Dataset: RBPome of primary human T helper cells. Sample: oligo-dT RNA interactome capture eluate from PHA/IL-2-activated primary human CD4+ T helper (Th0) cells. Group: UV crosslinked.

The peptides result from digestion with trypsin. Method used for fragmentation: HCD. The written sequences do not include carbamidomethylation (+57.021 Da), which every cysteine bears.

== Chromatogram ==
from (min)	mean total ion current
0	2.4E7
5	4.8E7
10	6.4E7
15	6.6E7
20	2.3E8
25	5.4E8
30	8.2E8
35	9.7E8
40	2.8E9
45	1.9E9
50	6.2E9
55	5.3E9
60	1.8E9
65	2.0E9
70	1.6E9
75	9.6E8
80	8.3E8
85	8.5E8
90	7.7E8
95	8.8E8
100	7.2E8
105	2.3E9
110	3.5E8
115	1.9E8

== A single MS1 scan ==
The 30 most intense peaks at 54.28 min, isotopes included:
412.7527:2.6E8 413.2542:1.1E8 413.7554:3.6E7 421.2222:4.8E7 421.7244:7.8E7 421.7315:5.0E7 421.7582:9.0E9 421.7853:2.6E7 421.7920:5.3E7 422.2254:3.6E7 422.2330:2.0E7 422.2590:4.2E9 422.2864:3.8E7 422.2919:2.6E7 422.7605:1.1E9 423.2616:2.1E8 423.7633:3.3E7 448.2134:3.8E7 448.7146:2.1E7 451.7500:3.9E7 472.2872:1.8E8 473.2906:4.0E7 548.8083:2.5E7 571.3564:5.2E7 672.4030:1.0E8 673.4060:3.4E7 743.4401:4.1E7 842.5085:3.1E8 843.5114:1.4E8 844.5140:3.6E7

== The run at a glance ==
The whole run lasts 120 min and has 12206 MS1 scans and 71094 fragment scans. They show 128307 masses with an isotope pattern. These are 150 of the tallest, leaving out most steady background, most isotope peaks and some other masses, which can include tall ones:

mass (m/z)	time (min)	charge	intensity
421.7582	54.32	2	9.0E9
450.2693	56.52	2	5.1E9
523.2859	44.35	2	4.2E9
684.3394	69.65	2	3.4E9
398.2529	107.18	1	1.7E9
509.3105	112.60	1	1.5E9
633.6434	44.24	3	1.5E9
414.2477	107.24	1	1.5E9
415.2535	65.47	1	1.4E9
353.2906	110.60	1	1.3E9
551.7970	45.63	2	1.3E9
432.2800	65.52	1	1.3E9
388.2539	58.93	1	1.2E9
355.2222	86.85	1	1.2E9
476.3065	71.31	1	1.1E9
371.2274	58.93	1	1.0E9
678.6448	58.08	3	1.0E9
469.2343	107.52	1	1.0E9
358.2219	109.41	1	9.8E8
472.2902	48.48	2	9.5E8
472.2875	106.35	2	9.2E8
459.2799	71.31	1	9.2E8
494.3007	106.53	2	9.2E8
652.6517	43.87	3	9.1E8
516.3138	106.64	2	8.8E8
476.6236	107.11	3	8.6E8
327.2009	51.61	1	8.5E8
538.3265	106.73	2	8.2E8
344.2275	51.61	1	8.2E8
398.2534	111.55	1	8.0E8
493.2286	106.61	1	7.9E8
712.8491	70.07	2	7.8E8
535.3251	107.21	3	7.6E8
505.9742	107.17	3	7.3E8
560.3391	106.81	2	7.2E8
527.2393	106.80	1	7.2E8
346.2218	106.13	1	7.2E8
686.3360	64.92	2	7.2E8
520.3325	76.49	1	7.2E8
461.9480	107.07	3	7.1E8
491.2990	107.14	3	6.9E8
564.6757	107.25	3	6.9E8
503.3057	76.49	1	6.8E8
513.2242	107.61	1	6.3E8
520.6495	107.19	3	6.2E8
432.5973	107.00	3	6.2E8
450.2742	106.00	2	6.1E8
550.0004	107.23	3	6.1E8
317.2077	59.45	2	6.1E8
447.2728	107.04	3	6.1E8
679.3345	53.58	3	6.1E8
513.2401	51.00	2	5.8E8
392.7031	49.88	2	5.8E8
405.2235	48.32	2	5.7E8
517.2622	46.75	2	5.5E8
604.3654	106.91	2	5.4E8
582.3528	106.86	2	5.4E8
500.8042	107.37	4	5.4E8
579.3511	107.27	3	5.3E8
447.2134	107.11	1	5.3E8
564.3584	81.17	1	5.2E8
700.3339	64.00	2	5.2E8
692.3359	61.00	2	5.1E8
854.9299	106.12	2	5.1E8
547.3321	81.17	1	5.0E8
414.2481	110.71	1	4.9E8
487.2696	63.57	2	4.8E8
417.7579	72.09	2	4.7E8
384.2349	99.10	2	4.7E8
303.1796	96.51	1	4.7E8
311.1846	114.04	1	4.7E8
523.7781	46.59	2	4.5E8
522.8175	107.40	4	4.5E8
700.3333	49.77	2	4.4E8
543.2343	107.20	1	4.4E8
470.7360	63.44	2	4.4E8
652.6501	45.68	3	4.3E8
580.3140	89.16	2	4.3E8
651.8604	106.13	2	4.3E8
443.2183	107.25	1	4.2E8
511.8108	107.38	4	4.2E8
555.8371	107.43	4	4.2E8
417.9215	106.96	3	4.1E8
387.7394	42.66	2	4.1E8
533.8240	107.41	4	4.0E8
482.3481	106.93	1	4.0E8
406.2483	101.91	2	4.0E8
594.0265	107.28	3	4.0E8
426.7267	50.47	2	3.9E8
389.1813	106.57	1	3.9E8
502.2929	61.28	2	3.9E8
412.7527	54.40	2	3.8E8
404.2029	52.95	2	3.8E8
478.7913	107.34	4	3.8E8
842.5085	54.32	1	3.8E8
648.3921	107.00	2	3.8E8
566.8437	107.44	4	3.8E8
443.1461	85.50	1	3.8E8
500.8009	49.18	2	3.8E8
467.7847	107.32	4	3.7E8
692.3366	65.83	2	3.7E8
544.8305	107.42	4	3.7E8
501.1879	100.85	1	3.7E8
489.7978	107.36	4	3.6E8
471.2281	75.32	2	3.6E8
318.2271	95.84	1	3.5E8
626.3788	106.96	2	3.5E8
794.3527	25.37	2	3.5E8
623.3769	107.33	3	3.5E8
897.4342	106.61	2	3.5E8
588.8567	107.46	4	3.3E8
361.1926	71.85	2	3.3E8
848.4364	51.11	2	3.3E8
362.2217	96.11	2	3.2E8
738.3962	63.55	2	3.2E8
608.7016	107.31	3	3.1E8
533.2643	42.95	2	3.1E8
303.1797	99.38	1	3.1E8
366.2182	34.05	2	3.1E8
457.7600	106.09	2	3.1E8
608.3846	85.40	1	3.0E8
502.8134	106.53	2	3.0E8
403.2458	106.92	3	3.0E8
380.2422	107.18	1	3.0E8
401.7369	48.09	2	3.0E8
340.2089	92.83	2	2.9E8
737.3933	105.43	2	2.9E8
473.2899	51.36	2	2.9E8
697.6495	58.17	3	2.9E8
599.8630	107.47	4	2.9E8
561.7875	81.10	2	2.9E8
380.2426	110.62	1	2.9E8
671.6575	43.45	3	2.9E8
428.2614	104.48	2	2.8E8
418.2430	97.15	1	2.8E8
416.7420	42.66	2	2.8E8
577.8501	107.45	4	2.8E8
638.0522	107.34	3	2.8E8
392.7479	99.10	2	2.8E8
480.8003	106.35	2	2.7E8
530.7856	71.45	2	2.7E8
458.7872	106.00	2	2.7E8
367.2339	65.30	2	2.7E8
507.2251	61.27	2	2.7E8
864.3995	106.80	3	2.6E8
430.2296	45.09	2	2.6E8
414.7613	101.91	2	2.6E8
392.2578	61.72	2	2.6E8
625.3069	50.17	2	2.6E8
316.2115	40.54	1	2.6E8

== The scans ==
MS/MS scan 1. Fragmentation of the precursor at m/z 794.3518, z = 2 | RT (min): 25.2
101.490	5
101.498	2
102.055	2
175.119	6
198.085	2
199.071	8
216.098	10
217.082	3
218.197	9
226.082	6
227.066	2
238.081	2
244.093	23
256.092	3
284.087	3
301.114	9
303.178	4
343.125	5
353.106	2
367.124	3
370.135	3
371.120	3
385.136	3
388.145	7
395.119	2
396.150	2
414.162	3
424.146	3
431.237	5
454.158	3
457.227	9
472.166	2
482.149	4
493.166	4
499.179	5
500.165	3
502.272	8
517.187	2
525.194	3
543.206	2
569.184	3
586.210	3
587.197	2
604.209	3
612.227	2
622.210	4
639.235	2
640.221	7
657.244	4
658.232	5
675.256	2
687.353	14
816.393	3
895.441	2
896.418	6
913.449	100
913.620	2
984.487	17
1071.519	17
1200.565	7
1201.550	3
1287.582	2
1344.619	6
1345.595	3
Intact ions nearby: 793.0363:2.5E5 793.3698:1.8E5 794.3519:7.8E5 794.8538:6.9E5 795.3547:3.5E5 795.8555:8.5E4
Putative IDs:
- NEGSESAPEGQAQQR (prob. 0.99)
Source protein: Y-box-binding protein 1 (YBX1, P67809)
Ion assignments:
- 102.055: imm. E
- 175.119: y1
- 199.071: int(SE-H2O)
- 216.098: a2
- 217.082: int(SE)
- 226.082: b2-H2O
- 227.066: b2-NH3
- 244.093: b2
- 284.087: b3-NH3
- 301.114: b3
- 303.178: y2
- 370.135: b4-H2O
- 371.120: b4-NH3
- 388.145: b4
- 431.237: y3
- 457.227: y8 2+
- 499.179: b5-H2O
- 500.165: b5-NH3
- 502.272: y4
- 517.187: b5
- 586.210: b6-H2O
- 587.197: b6-NH3
- 657.244: b7-H2O
- 658.232: b7-NH3
- 675.256: b7
- 687.353: y6
- 816.393: y7
- 895.441: y8-H2O
- 896.418: y8-NH3
- 913.449: y8
- 984.487: y9
- 1071.519: y10
- 1200.565: y11
- 1287.582: y12
- 1344.619: y13

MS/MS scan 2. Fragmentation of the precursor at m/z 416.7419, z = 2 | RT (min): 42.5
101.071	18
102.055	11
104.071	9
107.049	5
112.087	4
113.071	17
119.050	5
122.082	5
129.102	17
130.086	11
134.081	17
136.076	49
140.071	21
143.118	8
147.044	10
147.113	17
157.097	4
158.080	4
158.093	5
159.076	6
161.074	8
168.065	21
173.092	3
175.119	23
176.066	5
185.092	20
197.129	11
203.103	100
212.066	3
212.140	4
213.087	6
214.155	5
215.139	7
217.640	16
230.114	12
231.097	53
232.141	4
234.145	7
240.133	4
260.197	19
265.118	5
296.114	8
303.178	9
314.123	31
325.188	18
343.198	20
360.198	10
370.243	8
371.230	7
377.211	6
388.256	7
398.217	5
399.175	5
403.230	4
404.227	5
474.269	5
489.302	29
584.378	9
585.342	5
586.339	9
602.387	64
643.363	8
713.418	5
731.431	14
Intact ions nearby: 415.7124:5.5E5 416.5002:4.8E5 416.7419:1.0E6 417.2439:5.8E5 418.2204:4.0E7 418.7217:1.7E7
Putative IDs:
- TELTQIK (prob. 0.99)
Source protein: RNA-binding protein Raly (RALY, Q9UKM9)
Ion assignments:
- 101.071: imm. Q
- 102.055: imm. E
- 129.102: y1-H2O
- 130.086: y1-NH3
- 147.113: y1
- 203.103: a2
- 213.087: b2-H2O
- 231.097: b2
- 260.197: y2
- 325.188: int(LTQ-H2O)
- 343.198: int(LTQ)
- 370.243: y3-H2O
- 371.230: y3-NH3
- 388.256: y3
- 489.302: y4
- 584.378: y5-H2O
- 602.387: y5
- 713.418: y6-H2O
- 731.431: y6

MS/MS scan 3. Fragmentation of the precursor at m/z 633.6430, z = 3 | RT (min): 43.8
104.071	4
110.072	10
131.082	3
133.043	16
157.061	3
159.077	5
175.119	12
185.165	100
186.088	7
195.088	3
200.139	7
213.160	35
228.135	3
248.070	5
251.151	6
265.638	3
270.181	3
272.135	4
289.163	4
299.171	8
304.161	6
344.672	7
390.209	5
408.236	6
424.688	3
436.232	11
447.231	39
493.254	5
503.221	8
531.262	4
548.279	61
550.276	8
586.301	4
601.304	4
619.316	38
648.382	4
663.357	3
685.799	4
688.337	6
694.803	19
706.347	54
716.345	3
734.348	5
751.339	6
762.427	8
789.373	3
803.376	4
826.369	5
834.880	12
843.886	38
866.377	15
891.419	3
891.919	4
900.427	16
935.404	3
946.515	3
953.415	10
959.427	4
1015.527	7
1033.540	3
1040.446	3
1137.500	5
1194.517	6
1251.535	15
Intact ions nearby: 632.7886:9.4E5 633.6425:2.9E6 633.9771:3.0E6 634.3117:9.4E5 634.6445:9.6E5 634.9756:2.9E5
Putative IDs:
- VLGQLHGGPSSCSATGTNR (prob. 0.99)
Source protein: Protease 1 (P15636, Achromobacter lyticus), a common contaminant
Ion assignments:
- 110.072: imm. H
- 131.082: int(SA-CO)
- 133.043: imm. C(cam)
- 159.077: int(SA)
- 175.119: y1
- 185.165: a2
- 186.088: int(GQ)
- 195.088: int(HG)
- 213.160: b2
- 248.070: int(SC)
- 251.151: int(LH)
- 265.638: y5-H2O 2+
- 270.181: b3
- 272.135: y2-NH3
- 289.163: y2
- 299.171: int(LGQ)
- 344.672: y7-H2O 2+
- 390.209: y3
- 424.688: y8-H2O 2+
- 436.232: int(GQLH)
- 447.231: y4
- 548.279: y5
- 601.304: y6-H2O
- 619.316: y6
- 648.382: b6
- 685.799: y14-H2O 2+
- 688.337: y7-H2O
- 694.803: y14 2+
- 706.347: y7
- 751.339: y15 2+
- 762.427: b8
- 834.880: y17-H2O 2+
- 843.886: y17 2+
- 866.377: y8
- 891.419: y18-H2O 2+
- 891.919: y18-NH3 2+
- 900.427: y18 2+
- 935.404: y9-H2O
- 946.515: b10
- 953.415: y9
- 1015.527: b11-H2O
- 1033.540: b11
- 1040.446: y10
- 1137.500: y11
- 1194.517: y12
- 1251.535: y13

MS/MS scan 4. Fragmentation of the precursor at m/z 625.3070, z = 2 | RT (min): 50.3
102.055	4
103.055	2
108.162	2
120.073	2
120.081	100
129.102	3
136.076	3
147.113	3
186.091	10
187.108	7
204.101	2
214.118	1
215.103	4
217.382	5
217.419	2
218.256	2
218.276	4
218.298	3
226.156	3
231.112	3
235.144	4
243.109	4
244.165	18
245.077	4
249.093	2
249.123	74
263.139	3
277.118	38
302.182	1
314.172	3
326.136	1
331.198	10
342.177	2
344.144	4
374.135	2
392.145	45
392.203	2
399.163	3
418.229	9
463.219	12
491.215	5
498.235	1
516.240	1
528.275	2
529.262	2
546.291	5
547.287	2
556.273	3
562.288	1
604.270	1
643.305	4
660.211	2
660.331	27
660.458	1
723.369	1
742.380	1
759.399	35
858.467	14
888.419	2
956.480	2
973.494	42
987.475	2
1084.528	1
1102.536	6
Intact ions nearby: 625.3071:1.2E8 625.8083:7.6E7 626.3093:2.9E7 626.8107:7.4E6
Putative IDs:
- FEDVVNQSSPK (prob. 0.99)
Source protein: Nucleolysin TIAR (TIAL1, Q01085)
Ion assignments:
- 102.055: imm. E
- 120.081: imm. F
- 129.102: y1-H2O
- 147.113: y1
- 187.108: int(DV-CO)
- 214.118: int(VN)
- 215.103: int(DV)
- 226.156: y2-H2O
- 243.109: int(NQ)
- 244.165: y2
- 245.077: int(ED)
- 249.123: a2
- 277.118: b2
- 314.172: y3-NH3
- 326.136: int(EDV-H2O)
- 331.198: y3
- 342.177: int(VNQ)
- 344.144: int(EDV)
- 374.135: b3-H2O
- 392.145: b3
- 418.229: y4
- 463.219: a4
- 491.215: b4
- 528.275: y5-H2O
- 529.262: y5-NH3
- 546.291: y5
- 643.305: y6-NH3
- 660.331: y6
- 742.380: y7-NH3
- 759.399: y7
- 858.467: y8
- 973.494: y9
- 1084.528: y10-H2O
- 1102.536: y10

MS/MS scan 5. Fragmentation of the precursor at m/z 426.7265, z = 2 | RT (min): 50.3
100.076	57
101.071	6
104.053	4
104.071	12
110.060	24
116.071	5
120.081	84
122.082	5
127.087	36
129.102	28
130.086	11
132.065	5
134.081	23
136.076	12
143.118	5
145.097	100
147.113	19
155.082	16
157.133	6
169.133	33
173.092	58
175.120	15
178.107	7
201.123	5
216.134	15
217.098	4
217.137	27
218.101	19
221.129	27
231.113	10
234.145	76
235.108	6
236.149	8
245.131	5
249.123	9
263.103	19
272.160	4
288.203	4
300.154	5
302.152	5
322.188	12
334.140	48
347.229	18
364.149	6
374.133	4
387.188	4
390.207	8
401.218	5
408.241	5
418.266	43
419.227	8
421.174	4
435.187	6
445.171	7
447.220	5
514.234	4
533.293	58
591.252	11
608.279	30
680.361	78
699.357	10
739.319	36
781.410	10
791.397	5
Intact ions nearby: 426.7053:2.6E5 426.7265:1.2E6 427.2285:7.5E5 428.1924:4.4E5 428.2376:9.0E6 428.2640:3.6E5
Putative IDs:
- ATFDAISK (prob. 0.99)
Source protein: Small ribosomal subunit protein uS5 (RPS2, P15880)
Ion assignments:
- 120.081: imm. F
- 129.102: y1-H2O
- 130.086: y1-NH3
- 145.097: a2
- 147.113: y1
- 155.082: b2-H2O
- 173.092: b2
- 201.123: y4-NH3 2+
- 216.134: y2-H2O
- 221.129: int(TF-CO)
- 231.113: int(TF-H2O)
- 234.145: y2
- 235.108: int(FD-CO)
- 249.123: int(TF)
- 263.103: int(FD)
- 272.160: int(AIS)
- 300.154: int(DAI)
- 302.152: b3-H2O
- 334.140: int(FDA)
- 347.229: y3
- 364.149: int(TFD)
- 387.188: int(DAIS)
- 418.266: y4
- 435.187: b4
- 533.293: y5
- 680.361: y6
- 781.410: y7

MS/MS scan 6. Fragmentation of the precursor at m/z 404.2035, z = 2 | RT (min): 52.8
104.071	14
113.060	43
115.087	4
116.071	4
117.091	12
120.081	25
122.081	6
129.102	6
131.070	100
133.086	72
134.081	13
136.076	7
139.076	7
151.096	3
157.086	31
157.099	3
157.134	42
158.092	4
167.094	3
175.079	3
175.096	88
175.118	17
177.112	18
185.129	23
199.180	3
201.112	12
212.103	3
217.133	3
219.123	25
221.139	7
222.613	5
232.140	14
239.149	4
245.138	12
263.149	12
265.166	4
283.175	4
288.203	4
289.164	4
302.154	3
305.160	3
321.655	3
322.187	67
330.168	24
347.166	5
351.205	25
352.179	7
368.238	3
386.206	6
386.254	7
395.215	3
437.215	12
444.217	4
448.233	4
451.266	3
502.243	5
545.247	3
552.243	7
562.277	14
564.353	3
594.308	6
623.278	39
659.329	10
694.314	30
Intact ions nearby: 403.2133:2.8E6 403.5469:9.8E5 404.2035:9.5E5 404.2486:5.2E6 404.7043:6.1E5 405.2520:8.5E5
Putative IDs:
- LAADDFR (prob. 0.99)
Source protein: Keratin, type I cytoskeletal 10 (KRT10, P13645) (or a close relative), a common contaminant
Ion assignments:
- 120.081: imm. F
- 157.134: a2
- 158.092: y1-NH3
- 175.118: y1
- 185.129: b2
- 305.160: y2-NH3
- 322.187: y2
- 437.215: y3
- 552.243: y4
- 623.278: y5
- 694.314: y6

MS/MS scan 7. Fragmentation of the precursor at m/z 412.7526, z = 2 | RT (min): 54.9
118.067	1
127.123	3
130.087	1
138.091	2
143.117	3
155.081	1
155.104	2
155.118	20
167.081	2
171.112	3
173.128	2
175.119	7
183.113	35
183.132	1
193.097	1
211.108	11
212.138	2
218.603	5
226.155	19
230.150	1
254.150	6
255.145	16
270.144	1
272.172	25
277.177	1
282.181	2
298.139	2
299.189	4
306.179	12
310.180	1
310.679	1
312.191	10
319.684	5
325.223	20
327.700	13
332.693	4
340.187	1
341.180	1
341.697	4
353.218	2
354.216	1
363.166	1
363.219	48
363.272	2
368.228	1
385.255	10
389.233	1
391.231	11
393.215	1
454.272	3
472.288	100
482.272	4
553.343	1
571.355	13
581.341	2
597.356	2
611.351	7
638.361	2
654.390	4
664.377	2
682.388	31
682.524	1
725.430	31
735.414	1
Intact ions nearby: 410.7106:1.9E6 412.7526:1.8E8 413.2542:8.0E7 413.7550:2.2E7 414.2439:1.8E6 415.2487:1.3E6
Putative IDs:
- VAT(-h2o)VSLPR (prob. 0.90)
Source protein: Trypsin (P00761, Sus scrofa), a common contaminant
Ion assignments:
- 143.117: a2
- 155.081: int(AT(-h2o))
- 155.118: int(T(-h2o)V-CO)
- 171.112: b2
- 175.119: y1
- 183.113: int(T(-h2o)V)
- 226.155: a3
- 254.150: b3
- 255.145: y2-NH3
- 270.144: int(T(-h2o)VS)
- 272.172: y2
- 277.177: y5-H2O 2+
- 325.223: a4
- 327.700: y6 2+
- 341.180: int(AT(-h2o)VS)
- 353.218: b4
- 354.216: y7-H2O 2+
- 363.219: y7 2+
- 368.228: y3-NH3
- 385.255: y3
- 454.272: y4-H2O
- 472.288: y4
- 571.355: y5
- 654.390: y6
- 725.430: y7

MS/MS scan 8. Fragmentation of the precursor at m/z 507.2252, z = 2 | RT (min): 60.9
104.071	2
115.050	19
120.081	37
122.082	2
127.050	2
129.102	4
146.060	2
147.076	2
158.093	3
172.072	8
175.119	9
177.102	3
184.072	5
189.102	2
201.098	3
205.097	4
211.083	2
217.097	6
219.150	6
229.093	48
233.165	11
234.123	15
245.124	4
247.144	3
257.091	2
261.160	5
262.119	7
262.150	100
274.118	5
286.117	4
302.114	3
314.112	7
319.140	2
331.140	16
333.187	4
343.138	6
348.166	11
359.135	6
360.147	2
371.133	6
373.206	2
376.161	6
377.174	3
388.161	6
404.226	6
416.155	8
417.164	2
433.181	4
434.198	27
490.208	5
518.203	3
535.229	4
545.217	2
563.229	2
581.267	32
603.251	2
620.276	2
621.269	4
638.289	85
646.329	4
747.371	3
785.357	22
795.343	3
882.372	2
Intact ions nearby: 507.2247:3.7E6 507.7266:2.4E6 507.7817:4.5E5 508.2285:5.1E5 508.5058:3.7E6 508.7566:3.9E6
Putative IDs:
- GGNFGFGDSR (prob. 0.99)
Source protein: Heterogeneous nuclear ribonucleoproteins A2/B1 (HNRNPA2B1, P22626)
Ion assignments:
- 115.050: b2
- 120.081: imm. F
- 158.093: y1-NH3
- 172.072: int(GN)
- 175.119: y1
- 177.102: int(FG-CO)
- 201.098: a3
- 205.097: int(FG)
- 211.083: b3-H2O
- 229.093: b3
- 234.123: int(NF-CO)
- 245.124: y2-NH3
- 262.119: int(NF)
- 262.150: y2
- 319.140: int(GNF)
- 348.166: a4
- 359.135: b4-NH3
- 360.147: y3-NH3
- 376.161: b4
- 377.174: y3
- 416.155: b5-NH3
- 433.181: b5
- 434.198: y4
- 563.229: b6-NH3
- 581.267: y5
- 620.276: y6-H2O
- 638.289: y6
- 785.357: y7
- 882.372: y8-NH3

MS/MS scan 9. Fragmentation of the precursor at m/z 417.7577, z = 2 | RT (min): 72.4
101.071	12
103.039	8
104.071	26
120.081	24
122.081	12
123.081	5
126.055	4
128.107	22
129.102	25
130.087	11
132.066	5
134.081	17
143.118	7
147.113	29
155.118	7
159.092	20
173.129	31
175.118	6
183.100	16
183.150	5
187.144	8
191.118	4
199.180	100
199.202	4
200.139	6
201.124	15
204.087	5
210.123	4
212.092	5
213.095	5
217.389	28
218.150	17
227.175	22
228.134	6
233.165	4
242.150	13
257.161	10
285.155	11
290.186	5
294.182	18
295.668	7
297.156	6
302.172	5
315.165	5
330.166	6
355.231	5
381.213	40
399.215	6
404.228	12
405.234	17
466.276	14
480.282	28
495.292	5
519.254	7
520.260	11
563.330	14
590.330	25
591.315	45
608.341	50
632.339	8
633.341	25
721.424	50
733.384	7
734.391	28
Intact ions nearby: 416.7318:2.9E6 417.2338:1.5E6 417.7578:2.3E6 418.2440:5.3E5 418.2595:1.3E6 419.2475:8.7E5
Putative IDs:
- ILQVSFK (prob. 0.99)
Source protein: ELAV-like protein 1 (ELAVL1, Q15717)
Ion assignments:
- 101.071: imm. Q
- 120.081: imm. F
- 129.102: y1-H2O
- 130.087: y1-NH3
- 147.113: y1
- 199.180: a2
- 200.139: int(QV-CO)
- 227.175: b2
- 228.134: int(QV)
- 242.150: int(LQ)
- 294.182: y2
- 295.668: y5-H2O 2+
- 297.156: int(QVS-H2O)
- 315.165: int(QVS)
- 355.231: b3
- 381.213: y3
- 480.282: y4
- 590.330: y5-H2O
- 591.315: y5-NH3
- 608.341: y5
- 721.424: y6

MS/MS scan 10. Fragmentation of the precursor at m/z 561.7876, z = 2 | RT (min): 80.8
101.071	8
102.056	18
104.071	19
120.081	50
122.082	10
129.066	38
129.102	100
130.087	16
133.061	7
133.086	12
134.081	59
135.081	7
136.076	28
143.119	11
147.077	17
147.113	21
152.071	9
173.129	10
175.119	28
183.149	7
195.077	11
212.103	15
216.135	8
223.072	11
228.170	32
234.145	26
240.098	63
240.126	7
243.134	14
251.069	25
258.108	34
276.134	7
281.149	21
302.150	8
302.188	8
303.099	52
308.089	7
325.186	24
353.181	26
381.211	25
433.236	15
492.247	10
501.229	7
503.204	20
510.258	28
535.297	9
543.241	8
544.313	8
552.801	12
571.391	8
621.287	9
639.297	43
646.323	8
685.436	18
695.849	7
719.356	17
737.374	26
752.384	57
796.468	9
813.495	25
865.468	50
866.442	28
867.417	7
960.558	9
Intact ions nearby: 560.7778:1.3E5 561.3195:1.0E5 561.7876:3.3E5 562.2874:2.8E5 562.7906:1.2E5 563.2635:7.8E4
Putative IDs:
- EQILEEFSK (prob. 0.99)
Source protein: Heterogeneous nuclear ribonucleoprotein Q (SYNCRIP, O60506)
Ion assignments:
- 101.071: imm. Q
- 102.056: a1
- 120.081: imm. F
- 129.102: y1-H2O
- 130.087: y1-NH3
- 147.113: y1
- 216.135: y2-H2O
- 234.145: y2
- 240.098: b2-H2O
- 258.108: b2
- 353.181: b3-H2O
- 381.211: y3
- 433.236: y7 2+
- 492.247: y4-H2O
- 510.258: y4
- 621.287: y5-H2O
- 639.297: y5
- 752.384: y6
- 865.468: y7

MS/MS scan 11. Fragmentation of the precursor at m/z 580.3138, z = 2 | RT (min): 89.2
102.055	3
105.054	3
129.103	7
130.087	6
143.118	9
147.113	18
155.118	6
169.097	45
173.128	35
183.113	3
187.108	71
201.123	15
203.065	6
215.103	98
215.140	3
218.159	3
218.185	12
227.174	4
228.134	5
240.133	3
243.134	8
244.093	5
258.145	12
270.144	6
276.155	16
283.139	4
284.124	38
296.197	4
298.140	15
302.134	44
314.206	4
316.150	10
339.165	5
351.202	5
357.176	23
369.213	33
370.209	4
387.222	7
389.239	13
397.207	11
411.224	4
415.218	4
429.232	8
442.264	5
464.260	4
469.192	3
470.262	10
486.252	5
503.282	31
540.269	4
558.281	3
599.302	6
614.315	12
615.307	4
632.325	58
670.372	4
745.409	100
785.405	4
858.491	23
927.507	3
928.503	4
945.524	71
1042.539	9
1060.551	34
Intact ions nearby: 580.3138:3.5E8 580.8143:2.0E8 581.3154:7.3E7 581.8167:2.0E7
Putative IDs:
- VDSLLENLEK (prob. 0.99)
Source protein: Heterogeneous nuclear ribonucleoproteins C1/C2 (HNRNPC, P07910) (or a close relative)
Ion assignments:
- 102.055: imm. E
- 129.103: y1-H2O
- 130.087: y1-NH3
- 147.113: y1
- 173.128: int(SL-CO)
- 183.113: int(SL-H2O)
- 187.108: a2
- 201.123: int(SL)
- 203.065: int(DS)
- 215.103: b2
- 215.140: int(LE-CO)
- 227.174: int(LL)
- 228.134: int(NL)
- 243.134: int(LE)
- 244.093: int(EN)
- 258.145: y2-H2O
- 276.155: y2
- 284.124: b3-H2O
- 296.197: int(SLL-H2O)
- 298.140: int(DSL-H2O)
- 302.134: b3
- 314.206: int(SLL)
- 316.150: int(DSL)
- 339.165: int(LEN-H2O)
- 357.176: int(LEN)
- 387.222: a4
- 389.239: y3
- 397.207: b4-H2O
- 415.218: b4
- 429.232: int(DSLL)
- 464.260: y8-H2O 2+
- 470.262: int(LLEN)
- 486.252: y4-NH3
- 503.282: y4
- 614.315: y5-H2O
- 632.325: y5
- 745.409: y6
- 858.491: y7
- 927.507: y8-H2O
- 928.503: y8-NH3
- 945.524: y8
- 1042.539: y9-H2O
- 1060.551: y9

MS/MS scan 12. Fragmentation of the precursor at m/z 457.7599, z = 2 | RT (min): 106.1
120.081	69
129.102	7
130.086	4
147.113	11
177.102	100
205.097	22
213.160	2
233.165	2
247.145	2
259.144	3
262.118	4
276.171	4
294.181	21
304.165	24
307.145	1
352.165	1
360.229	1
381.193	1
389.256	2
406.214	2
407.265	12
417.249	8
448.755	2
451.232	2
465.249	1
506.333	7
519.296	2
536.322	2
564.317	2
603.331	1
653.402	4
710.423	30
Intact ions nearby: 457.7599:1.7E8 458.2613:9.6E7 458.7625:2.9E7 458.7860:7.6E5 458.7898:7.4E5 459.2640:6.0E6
Putative IDs:
- GFGFVLFK (prob. 0.99)
Source protein: Heterogeneous nuclear ribonucleoprotein D0 (HNRNPD, Q14103) (or a close relative)
Ion assignments:
- 120.081: imm. F
- 129.102: y1-H2O
- 130.086: y1-NH3
- 147.113: y1
- 177.102: a2
- 205.097: b2
- 213.160: int(VL)
- 247.145: int(FV)
- 262.118: b3
- 276.171: y2-H2O
- 294.181: y2
- 304.165: int(GFV)
- 352.165: int(FGF)
- 360.229: int(FVL)
- 389.256: y3-H2O
- 407.265: y3
- 417.249: int(GFVL)
- 448.755: p-H2O 2+
- 451.232: int(FGFV)
- 506.333: y4
- 603.331: b6-H2O
- 653.402: y5
- 710.423: y6

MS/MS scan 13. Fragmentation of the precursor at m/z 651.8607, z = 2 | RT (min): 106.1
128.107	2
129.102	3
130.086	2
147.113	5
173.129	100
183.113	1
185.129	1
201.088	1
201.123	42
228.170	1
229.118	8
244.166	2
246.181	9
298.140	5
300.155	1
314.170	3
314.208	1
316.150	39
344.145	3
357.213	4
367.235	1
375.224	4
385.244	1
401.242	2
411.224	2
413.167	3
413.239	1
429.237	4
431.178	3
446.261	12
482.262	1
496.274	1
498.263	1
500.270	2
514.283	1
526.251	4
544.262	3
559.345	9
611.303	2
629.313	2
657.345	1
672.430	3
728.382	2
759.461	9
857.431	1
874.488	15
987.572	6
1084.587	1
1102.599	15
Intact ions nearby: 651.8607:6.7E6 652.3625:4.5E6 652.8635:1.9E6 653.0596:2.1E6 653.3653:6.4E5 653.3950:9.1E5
Putative IDs:
- SLDLDSIIAEVK (prob. 0.99)
Source protein: Keratin, type II cytoskeletal 1 (KRT1, P04264) (or a close relative), a common contaminant
Ion assignments:
- 129.102: y1-H2O
- 130.086: y1-NH3
- 147.113: y1
- 173.129: a2
- 183.113: b2-H2O
- 185.129: int(IA)
- 201.088: int(AE)
- 201.123: b2
- 228.170: y2-H2O
- 229.118: int(LD)
- 246.181: y2
- 298.140: b3-H2O
- 300.155: int(AEV)
- 314.170: int(IAE)
- 314.208: int(SII)
- 316.150: b3
- 344.145: int(DLD)
- 357.213: y3-H2O
- 375.224: y3
- 385.244: int(SIIA)
- 401.242: a4
- 411.224: b4-H2O
- 413.239: int(IAEV)
- 429.237: b4
- 431.178: int(DLDS)
- 446.261: y4
- 526.251: b5-H2O
- 544.262: b5
- 559.345: y5
- 672.430: y6
- 759.461: y7
- 874.488: y8
- 987.572: y9
- 1084.587: y10-H2O
- 1102.599: y10

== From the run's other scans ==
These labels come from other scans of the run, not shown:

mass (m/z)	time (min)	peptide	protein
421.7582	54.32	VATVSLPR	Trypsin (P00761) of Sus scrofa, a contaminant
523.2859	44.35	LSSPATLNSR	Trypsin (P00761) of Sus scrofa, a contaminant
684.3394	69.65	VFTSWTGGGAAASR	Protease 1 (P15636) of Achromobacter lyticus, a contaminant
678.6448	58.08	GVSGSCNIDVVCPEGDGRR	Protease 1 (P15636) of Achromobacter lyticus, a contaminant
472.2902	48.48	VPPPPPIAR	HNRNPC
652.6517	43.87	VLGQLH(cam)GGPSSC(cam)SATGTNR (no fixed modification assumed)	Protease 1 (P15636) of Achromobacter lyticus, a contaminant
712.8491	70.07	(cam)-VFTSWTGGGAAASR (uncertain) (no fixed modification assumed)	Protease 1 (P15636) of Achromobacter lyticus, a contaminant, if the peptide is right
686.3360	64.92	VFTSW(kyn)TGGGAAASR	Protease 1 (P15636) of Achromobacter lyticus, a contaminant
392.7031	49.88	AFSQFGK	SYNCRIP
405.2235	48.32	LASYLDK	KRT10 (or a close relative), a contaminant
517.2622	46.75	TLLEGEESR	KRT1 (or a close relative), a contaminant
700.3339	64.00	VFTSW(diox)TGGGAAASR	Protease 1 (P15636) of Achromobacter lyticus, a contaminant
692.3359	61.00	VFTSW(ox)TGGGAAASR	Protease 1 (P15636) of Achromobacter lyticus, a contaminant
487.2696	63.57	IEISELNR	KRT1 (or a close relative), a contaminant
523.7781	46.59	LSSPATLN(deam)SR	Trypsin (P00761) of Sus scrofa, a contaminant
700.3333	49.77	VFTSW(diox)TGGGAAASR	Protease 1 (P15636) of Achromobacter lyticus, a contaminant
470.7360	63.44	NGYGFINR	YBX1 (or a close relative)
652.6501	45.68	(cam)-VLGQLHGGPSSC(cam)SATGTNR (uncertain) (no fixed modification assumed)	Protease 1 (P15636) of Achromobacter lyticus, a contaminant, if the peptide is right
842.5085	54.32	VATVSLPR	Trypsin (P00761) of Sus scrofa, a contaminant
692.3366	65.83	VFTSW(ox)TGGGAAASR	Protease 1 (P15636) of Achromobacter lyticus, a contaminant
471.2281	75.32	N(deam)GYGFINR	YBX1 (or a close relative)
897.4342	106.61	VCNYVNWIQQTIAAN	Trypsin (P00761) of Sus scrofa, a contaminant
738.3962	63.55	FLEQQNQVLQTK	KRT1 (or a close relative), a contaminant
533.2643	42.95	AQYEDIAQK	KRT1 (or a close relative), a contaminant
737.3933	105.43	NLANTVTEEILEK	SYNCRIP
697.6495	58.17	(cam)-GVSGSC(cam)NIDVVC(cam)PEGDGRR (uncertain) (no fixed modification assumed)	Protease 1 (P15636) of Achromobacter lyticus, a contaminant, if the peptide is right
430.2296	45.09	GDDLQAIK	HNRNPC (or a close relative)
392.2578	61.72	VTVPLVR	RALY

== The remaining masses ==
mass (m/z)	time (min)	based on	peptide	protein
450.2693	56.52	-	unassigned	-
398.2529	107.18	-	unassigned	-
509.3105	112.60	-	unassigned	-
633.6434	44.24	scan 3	VLGQLHGGPSSCSATGTNR	Protease 1 (P15636) of Achromobacter lyticus, a contaminant
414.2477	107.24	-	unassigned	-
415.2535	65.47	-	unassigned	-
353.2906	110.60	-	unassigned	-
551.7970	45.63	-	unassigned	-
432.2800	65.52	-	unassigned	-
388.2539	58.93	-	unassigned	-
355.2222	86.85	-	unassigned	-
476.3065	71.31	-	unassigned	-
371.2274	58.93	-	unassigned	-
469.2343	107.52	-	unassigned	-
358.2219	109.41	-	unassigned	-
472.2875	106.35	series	likely an ethoxylated polymer, in a series 44.026 Da apart in neutral mass	-
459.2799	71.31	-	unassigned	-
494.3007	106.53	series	likely an ethoxylated polymer, in a series 44.026 Da apart in neutral mass	-
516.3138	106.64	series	likely an ethoxylated polymer, in a series 44.026 Da apart in neutral mass	-
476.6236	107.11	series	likely an ethoxylated polymer, in a series 44.026 Da apart in neutral mass	-
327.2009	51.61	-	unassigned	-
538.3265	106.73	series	likely an ethoxylated polymer, in a series 44.026 Da apart in neutral mass	-
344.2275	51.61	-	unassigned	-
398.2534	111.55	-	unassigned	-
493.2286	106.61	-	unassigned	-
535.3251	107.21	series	likely an ethoxylated polymer, in a series 44.026 Da apart in neutral mass	-
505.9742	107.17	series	likely an ethoxylated polymer, in a series 44.026 Da apart in neutral mass	-
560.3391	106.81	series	likely an ethoxylated polymer, in a series 44.026 Da apart in neutral mass	-
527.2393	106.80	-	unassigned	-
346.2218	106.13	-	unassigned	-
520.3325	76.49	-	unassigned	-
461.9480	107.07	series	likely an ethoxylated polymer, in a series 44.026 Da apart in neutral mass	-
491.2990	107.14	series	likely an ethoxylated polymer, in a series 44.026 Da apart in neutral mass	-
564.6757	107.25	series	likely an ethoxylated polymer, in a series 44.026 Da apart in neutral mass	-
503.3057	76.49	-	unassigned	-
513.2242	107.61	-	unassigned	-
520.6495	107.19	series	likely an ethoxylated polymer, in a series 44.026 Da apart in neutral mass	-
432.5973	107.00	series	likely an ethoxylated polymer, in a series 44.026 Da apart in neutral mass	-
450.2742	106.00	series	likely an ethoxylated polymer, in a series 44.026 Da apart in neutral mass	-
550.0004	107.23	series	likely an ethoxylated polymer, in a series 44.026 Da apart in neutral mass	-
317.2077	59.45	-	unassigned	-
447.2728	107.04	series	likely an ethoxylated polymer, in a series 44.026 Da apart in neutral mass	-
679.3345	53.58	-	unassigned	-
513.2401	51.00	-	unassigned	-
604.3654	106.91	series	likely an ethoxylated polymer, in a series 44.026 Da apart in neutral mass	-
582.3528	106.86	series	likely an ethoxylated polymer, in a series 44.026 Da apart in neutral mass	-
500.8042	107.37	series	likely an ethoxylated polymer, in a series 44.026 Da apart in neutral mass	-
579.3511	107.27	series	likely an ethoxylated polymer, in a series 44.026 Da apart in neutral mass	-
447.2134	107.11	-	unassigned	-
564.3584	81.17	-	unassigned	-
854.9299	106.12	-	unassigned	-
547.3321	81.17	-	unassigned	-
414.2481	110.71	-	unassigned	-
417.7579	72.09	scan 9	ILQVSFK	ELAVL1
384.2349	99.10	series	likely an ethoxylated polymer, in a series 44.026 Da apart in neutral mass	-
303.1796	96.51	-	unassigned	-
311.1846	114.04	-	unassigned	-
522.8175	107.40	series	likely an ethoxylated polymer, in a series 44.026 Da apart in neutral mass	-
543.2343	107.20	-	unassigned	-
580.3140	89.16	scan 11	VDSLLENLEK	HNRNPC (or a close relative)
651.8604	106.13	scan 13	SLDLDSIIAEVK	KRT1 (or a close relative), a contaminant
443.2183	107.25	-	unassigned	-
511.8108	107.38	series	likely an ethoxylated polymer, in a series 44.026 Da apart in neutral mass	-
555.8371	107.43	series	likely an ethoxylated polymer, in a series 44.026 Da apart in neutral mass	-
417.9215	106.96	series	likely an ethoxylated polymer, in a series 44.026 Da apart in neutral mass	-
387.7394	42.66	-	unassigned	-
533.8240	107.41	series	likely an ethoxylated polymer, in a series 44.026 Da apart in neutral mass	-
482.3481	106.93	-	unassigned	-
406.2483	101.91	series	likely an ethoxylated polymer, in a series 44.026 Da apart in neutral mass	-
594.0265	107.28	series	likely an ethoxylated polymer, in a series 44.026 Da apart in neutral mass	-
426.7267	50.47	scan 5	ATFDAISK	RPS2
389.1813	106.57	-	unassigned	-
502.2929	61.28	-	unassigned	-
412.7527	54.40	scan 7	VAT(-h2o)VSLPR	Trypsin (P00761) of Sus scrofa, a contaminant
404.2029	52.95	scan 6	LAADDFR	KRT10 (or a close relative), a contaminant
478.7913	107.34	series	likely an ethoxylated polymer, in a series 44.026 Da apart in neutral mass	-
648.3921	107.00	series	likely an ethoxylated polymer, in a series 44.026 Da apart in neutral mass	-
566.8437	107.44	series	likely an ethoxylated polymer, in a series 44.026 Da apart in neutral mass	-
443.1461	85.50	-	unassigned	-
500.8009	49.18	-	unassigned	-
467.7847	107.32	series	likely an ethoxylated polymer, in a series 44.026 Da apart in neutral mass	-
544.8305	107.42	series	likely an ethoxylated polymer, in a series 44.026 Da apart in neutral mass	-
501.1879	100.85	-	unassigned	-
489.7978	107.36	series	likely an ethoxylated polymer, in a series 44.026 Da apart in neutral mass	-
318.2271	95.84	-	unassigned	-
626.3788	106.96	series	likely an ethoxylated polymer, in a series 44.026 Da apart in neutral mass	-
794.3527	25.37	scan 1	NEGSESAPEGQAQQR	YBX1
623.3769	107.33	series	likely an ethoxylated polymer, in a series 44.026 Da apart in neutral mass	-
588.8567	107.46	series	likely an ethoxylated polymer, in a series 44.026 Da apart in neutral mass	-
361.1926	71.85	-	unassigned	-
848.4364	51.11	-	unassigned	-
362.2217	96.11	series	likely an ethoxylated polymer, in a series 44.026 Da apart in neutral mass	-
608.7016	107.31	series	likely an ethoxylated polymer, in a series 44.026 Da apart in neutral mass	-
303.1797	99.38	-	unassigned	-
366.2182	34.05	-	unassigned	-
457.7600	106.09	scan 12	GFGFVLFK	HNRNPD (or a close relative)
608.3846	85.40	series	likely an ethoxylated polymer, in a series 44.026 Da apart in neutral mass	-
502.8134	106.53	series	likely an ethoxylated polymer, in a series 44.026 Da apart in neutral mass	-
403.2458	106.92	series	likely an ethoxylated polymer, in a series 44.026 Da apart in neutral mass	-
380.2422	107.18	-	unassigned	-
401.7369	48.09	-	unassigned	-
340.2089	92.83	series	likely an ethoxylated polymer, in a series 44.026 Da apart in neutral mass	-
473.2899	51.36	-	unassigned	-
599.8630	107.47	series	likely an ethoxylated polymer, in a series 44.026 Da apart in neutral mass	-
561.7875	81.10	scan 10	EQILEEFSK	SYNCRIP
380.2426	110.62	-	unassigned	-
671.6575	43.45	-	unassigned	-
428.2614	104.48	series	likely an ethoxylated polymer, in a series 44.026 Da apart in neutral mass	-
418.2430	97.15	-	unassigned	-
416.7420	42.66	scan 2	TELTQIK	RALY
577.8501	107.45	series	likely an ethoxylated polymer, in a series 44.026 Da apart in neutral mass	-
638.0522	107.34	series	likely an ethoxylated polymer, in a series 44.026 Da apart in neutral mass	-
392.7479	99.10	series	likely an ethoxylated polymer, in a series 44.026 Da apart in neutral mass	-
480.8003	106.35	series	likely an ethoxylated polymer, in a series 44.026 Da apart in neutral mass	-
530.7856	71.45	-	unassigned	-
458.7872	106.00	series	likely an ethoxylated polymer, in a series 44.026 Da apart in neutral mass	-
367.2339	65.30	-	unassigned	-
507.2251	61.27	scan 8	GGNFGFGDSR	HNRNPA2B1
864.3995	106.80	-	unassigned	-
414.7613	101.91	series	likely an ethoxylated polymer, in a series 44.026 Da apart in neutral mass	-
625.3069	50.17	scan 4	FEDVVNQSSPK	TIAL1
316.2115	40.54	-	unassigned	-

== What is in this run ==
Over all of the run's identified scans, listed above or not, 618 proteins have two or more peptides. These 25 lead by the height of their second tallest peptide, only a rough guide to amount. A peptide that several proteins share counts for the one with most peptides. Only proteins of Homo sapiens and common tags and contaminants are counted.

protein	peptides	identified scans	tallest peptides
Trypsin (P00761, Sus scrofa), a common contaminant	23	131	9.0E9 4.2E9 3.5E8
Protease 1 (P15636, Achromobacter lyticus), a common contaminant	54	527	3.4E9 1.8E9 1.5E9
Heterogeneous nuclear ribonucleoprotein Q (SYNCRIP, O60506)	38	172	6.3E8 5.8E8 3.1E8
Keratin, type II cytoskeletal 1 (KRT1, P04264), a common contaminant	41	152	5.5E8 4.8E8 4.3E8
ELAV-like protein 1 (ELAVL1, Q15717)	27	102	9.5E8 4.7E8 4.0E8
Heterogeneous nuclear ribonucleoproteins C1/C2 (HNRNPC, P07910)	39	186	9.5E8 4.3E8 2.6E8
Keratin, type I cytoskeletal 10 (KRT10, P13645), a common contaminant	29	91	5.7E8 3.8E8 1.8E8
Y-box-binding protein 1 (YBX1, P67809)	38	168	4.4E8 3.5E8 2.4E8
Nucleolysin TIAR (TIAL1, Q01085)	19	81	3.3E8 2.6E8 1.2E8
RNA-binding protein Raly (RALY, Q9UKM9)	16	42	2.8E8 2.6E8 2.4E8
Heterogeneous nuclear ribonucleoproteins A2/B1 (HNRNPA2B1, P22626)	22	86	2.7E8 2.4E8 1.8E8
Cold shock domain-containing protein E1 (CSDE1, O75534)	50	138	2.1E8 2.0E8 1.2E8
Small ribosomal subunit protein uS5 (RPS2, P15880)	21	54	3.9E8 2.0E8 1.7E8
Heterogeneous nuclear ribonucleoprotein D0 (HNRNPD, Q14103)	17	40	3.1E8 1.8E8 1.5E8
Polyadenylate-binding protein 1 (PABPC1, P11940)	46	152	1.9E8 1.6E8 1.3E8
Polypyrimidine tract-binding protein 1 (PTBP1, P26599)	20	79	2.3E8 1.6E8 4.6E7
Keratin, type I cytoskeletal 9 (KRT9, P35527), a common contaminant	33	93	1.6E8 1.5E8 1.0E8
Heterogeneous nuclear ribonucleoprotein M (HNRNPM, P52272)	45	172	2.3E8 1.4E8 1.3E8
Splicing factor, proline- and glutamine-rich (SFPQ, P23246)	24	64	1.5E8 1.4E8 3.3E7
Nucleolin (NCL, P19338)	30	71	1.3E8 1.3E8 1.3E8
Histone H4 (H4C1, P62805)	11	44	2.3E8 1.3E8 1.2E8
Leucine-rich PPR motif-containing protein, mitochondrial (LRPPRC, P42704)	73	248	1.5E8 1.2E8 1.1E8
CUGBP Elav-like family member 2 (CELF2, O95319)	22	67	1.2E8 1.1E8 8.8E7
Heterogeneous nuclear ribonucleoprotein A1 (HNRNPA1, P09651) (or a close relative)	21	59	1.1E8 1.1E8 6.7E7
Keratin, type II cytoskeletal 2 epidermal (KRT2, P35908), a common contaminant	34	76	1.1E8 1.0E8 8.5E7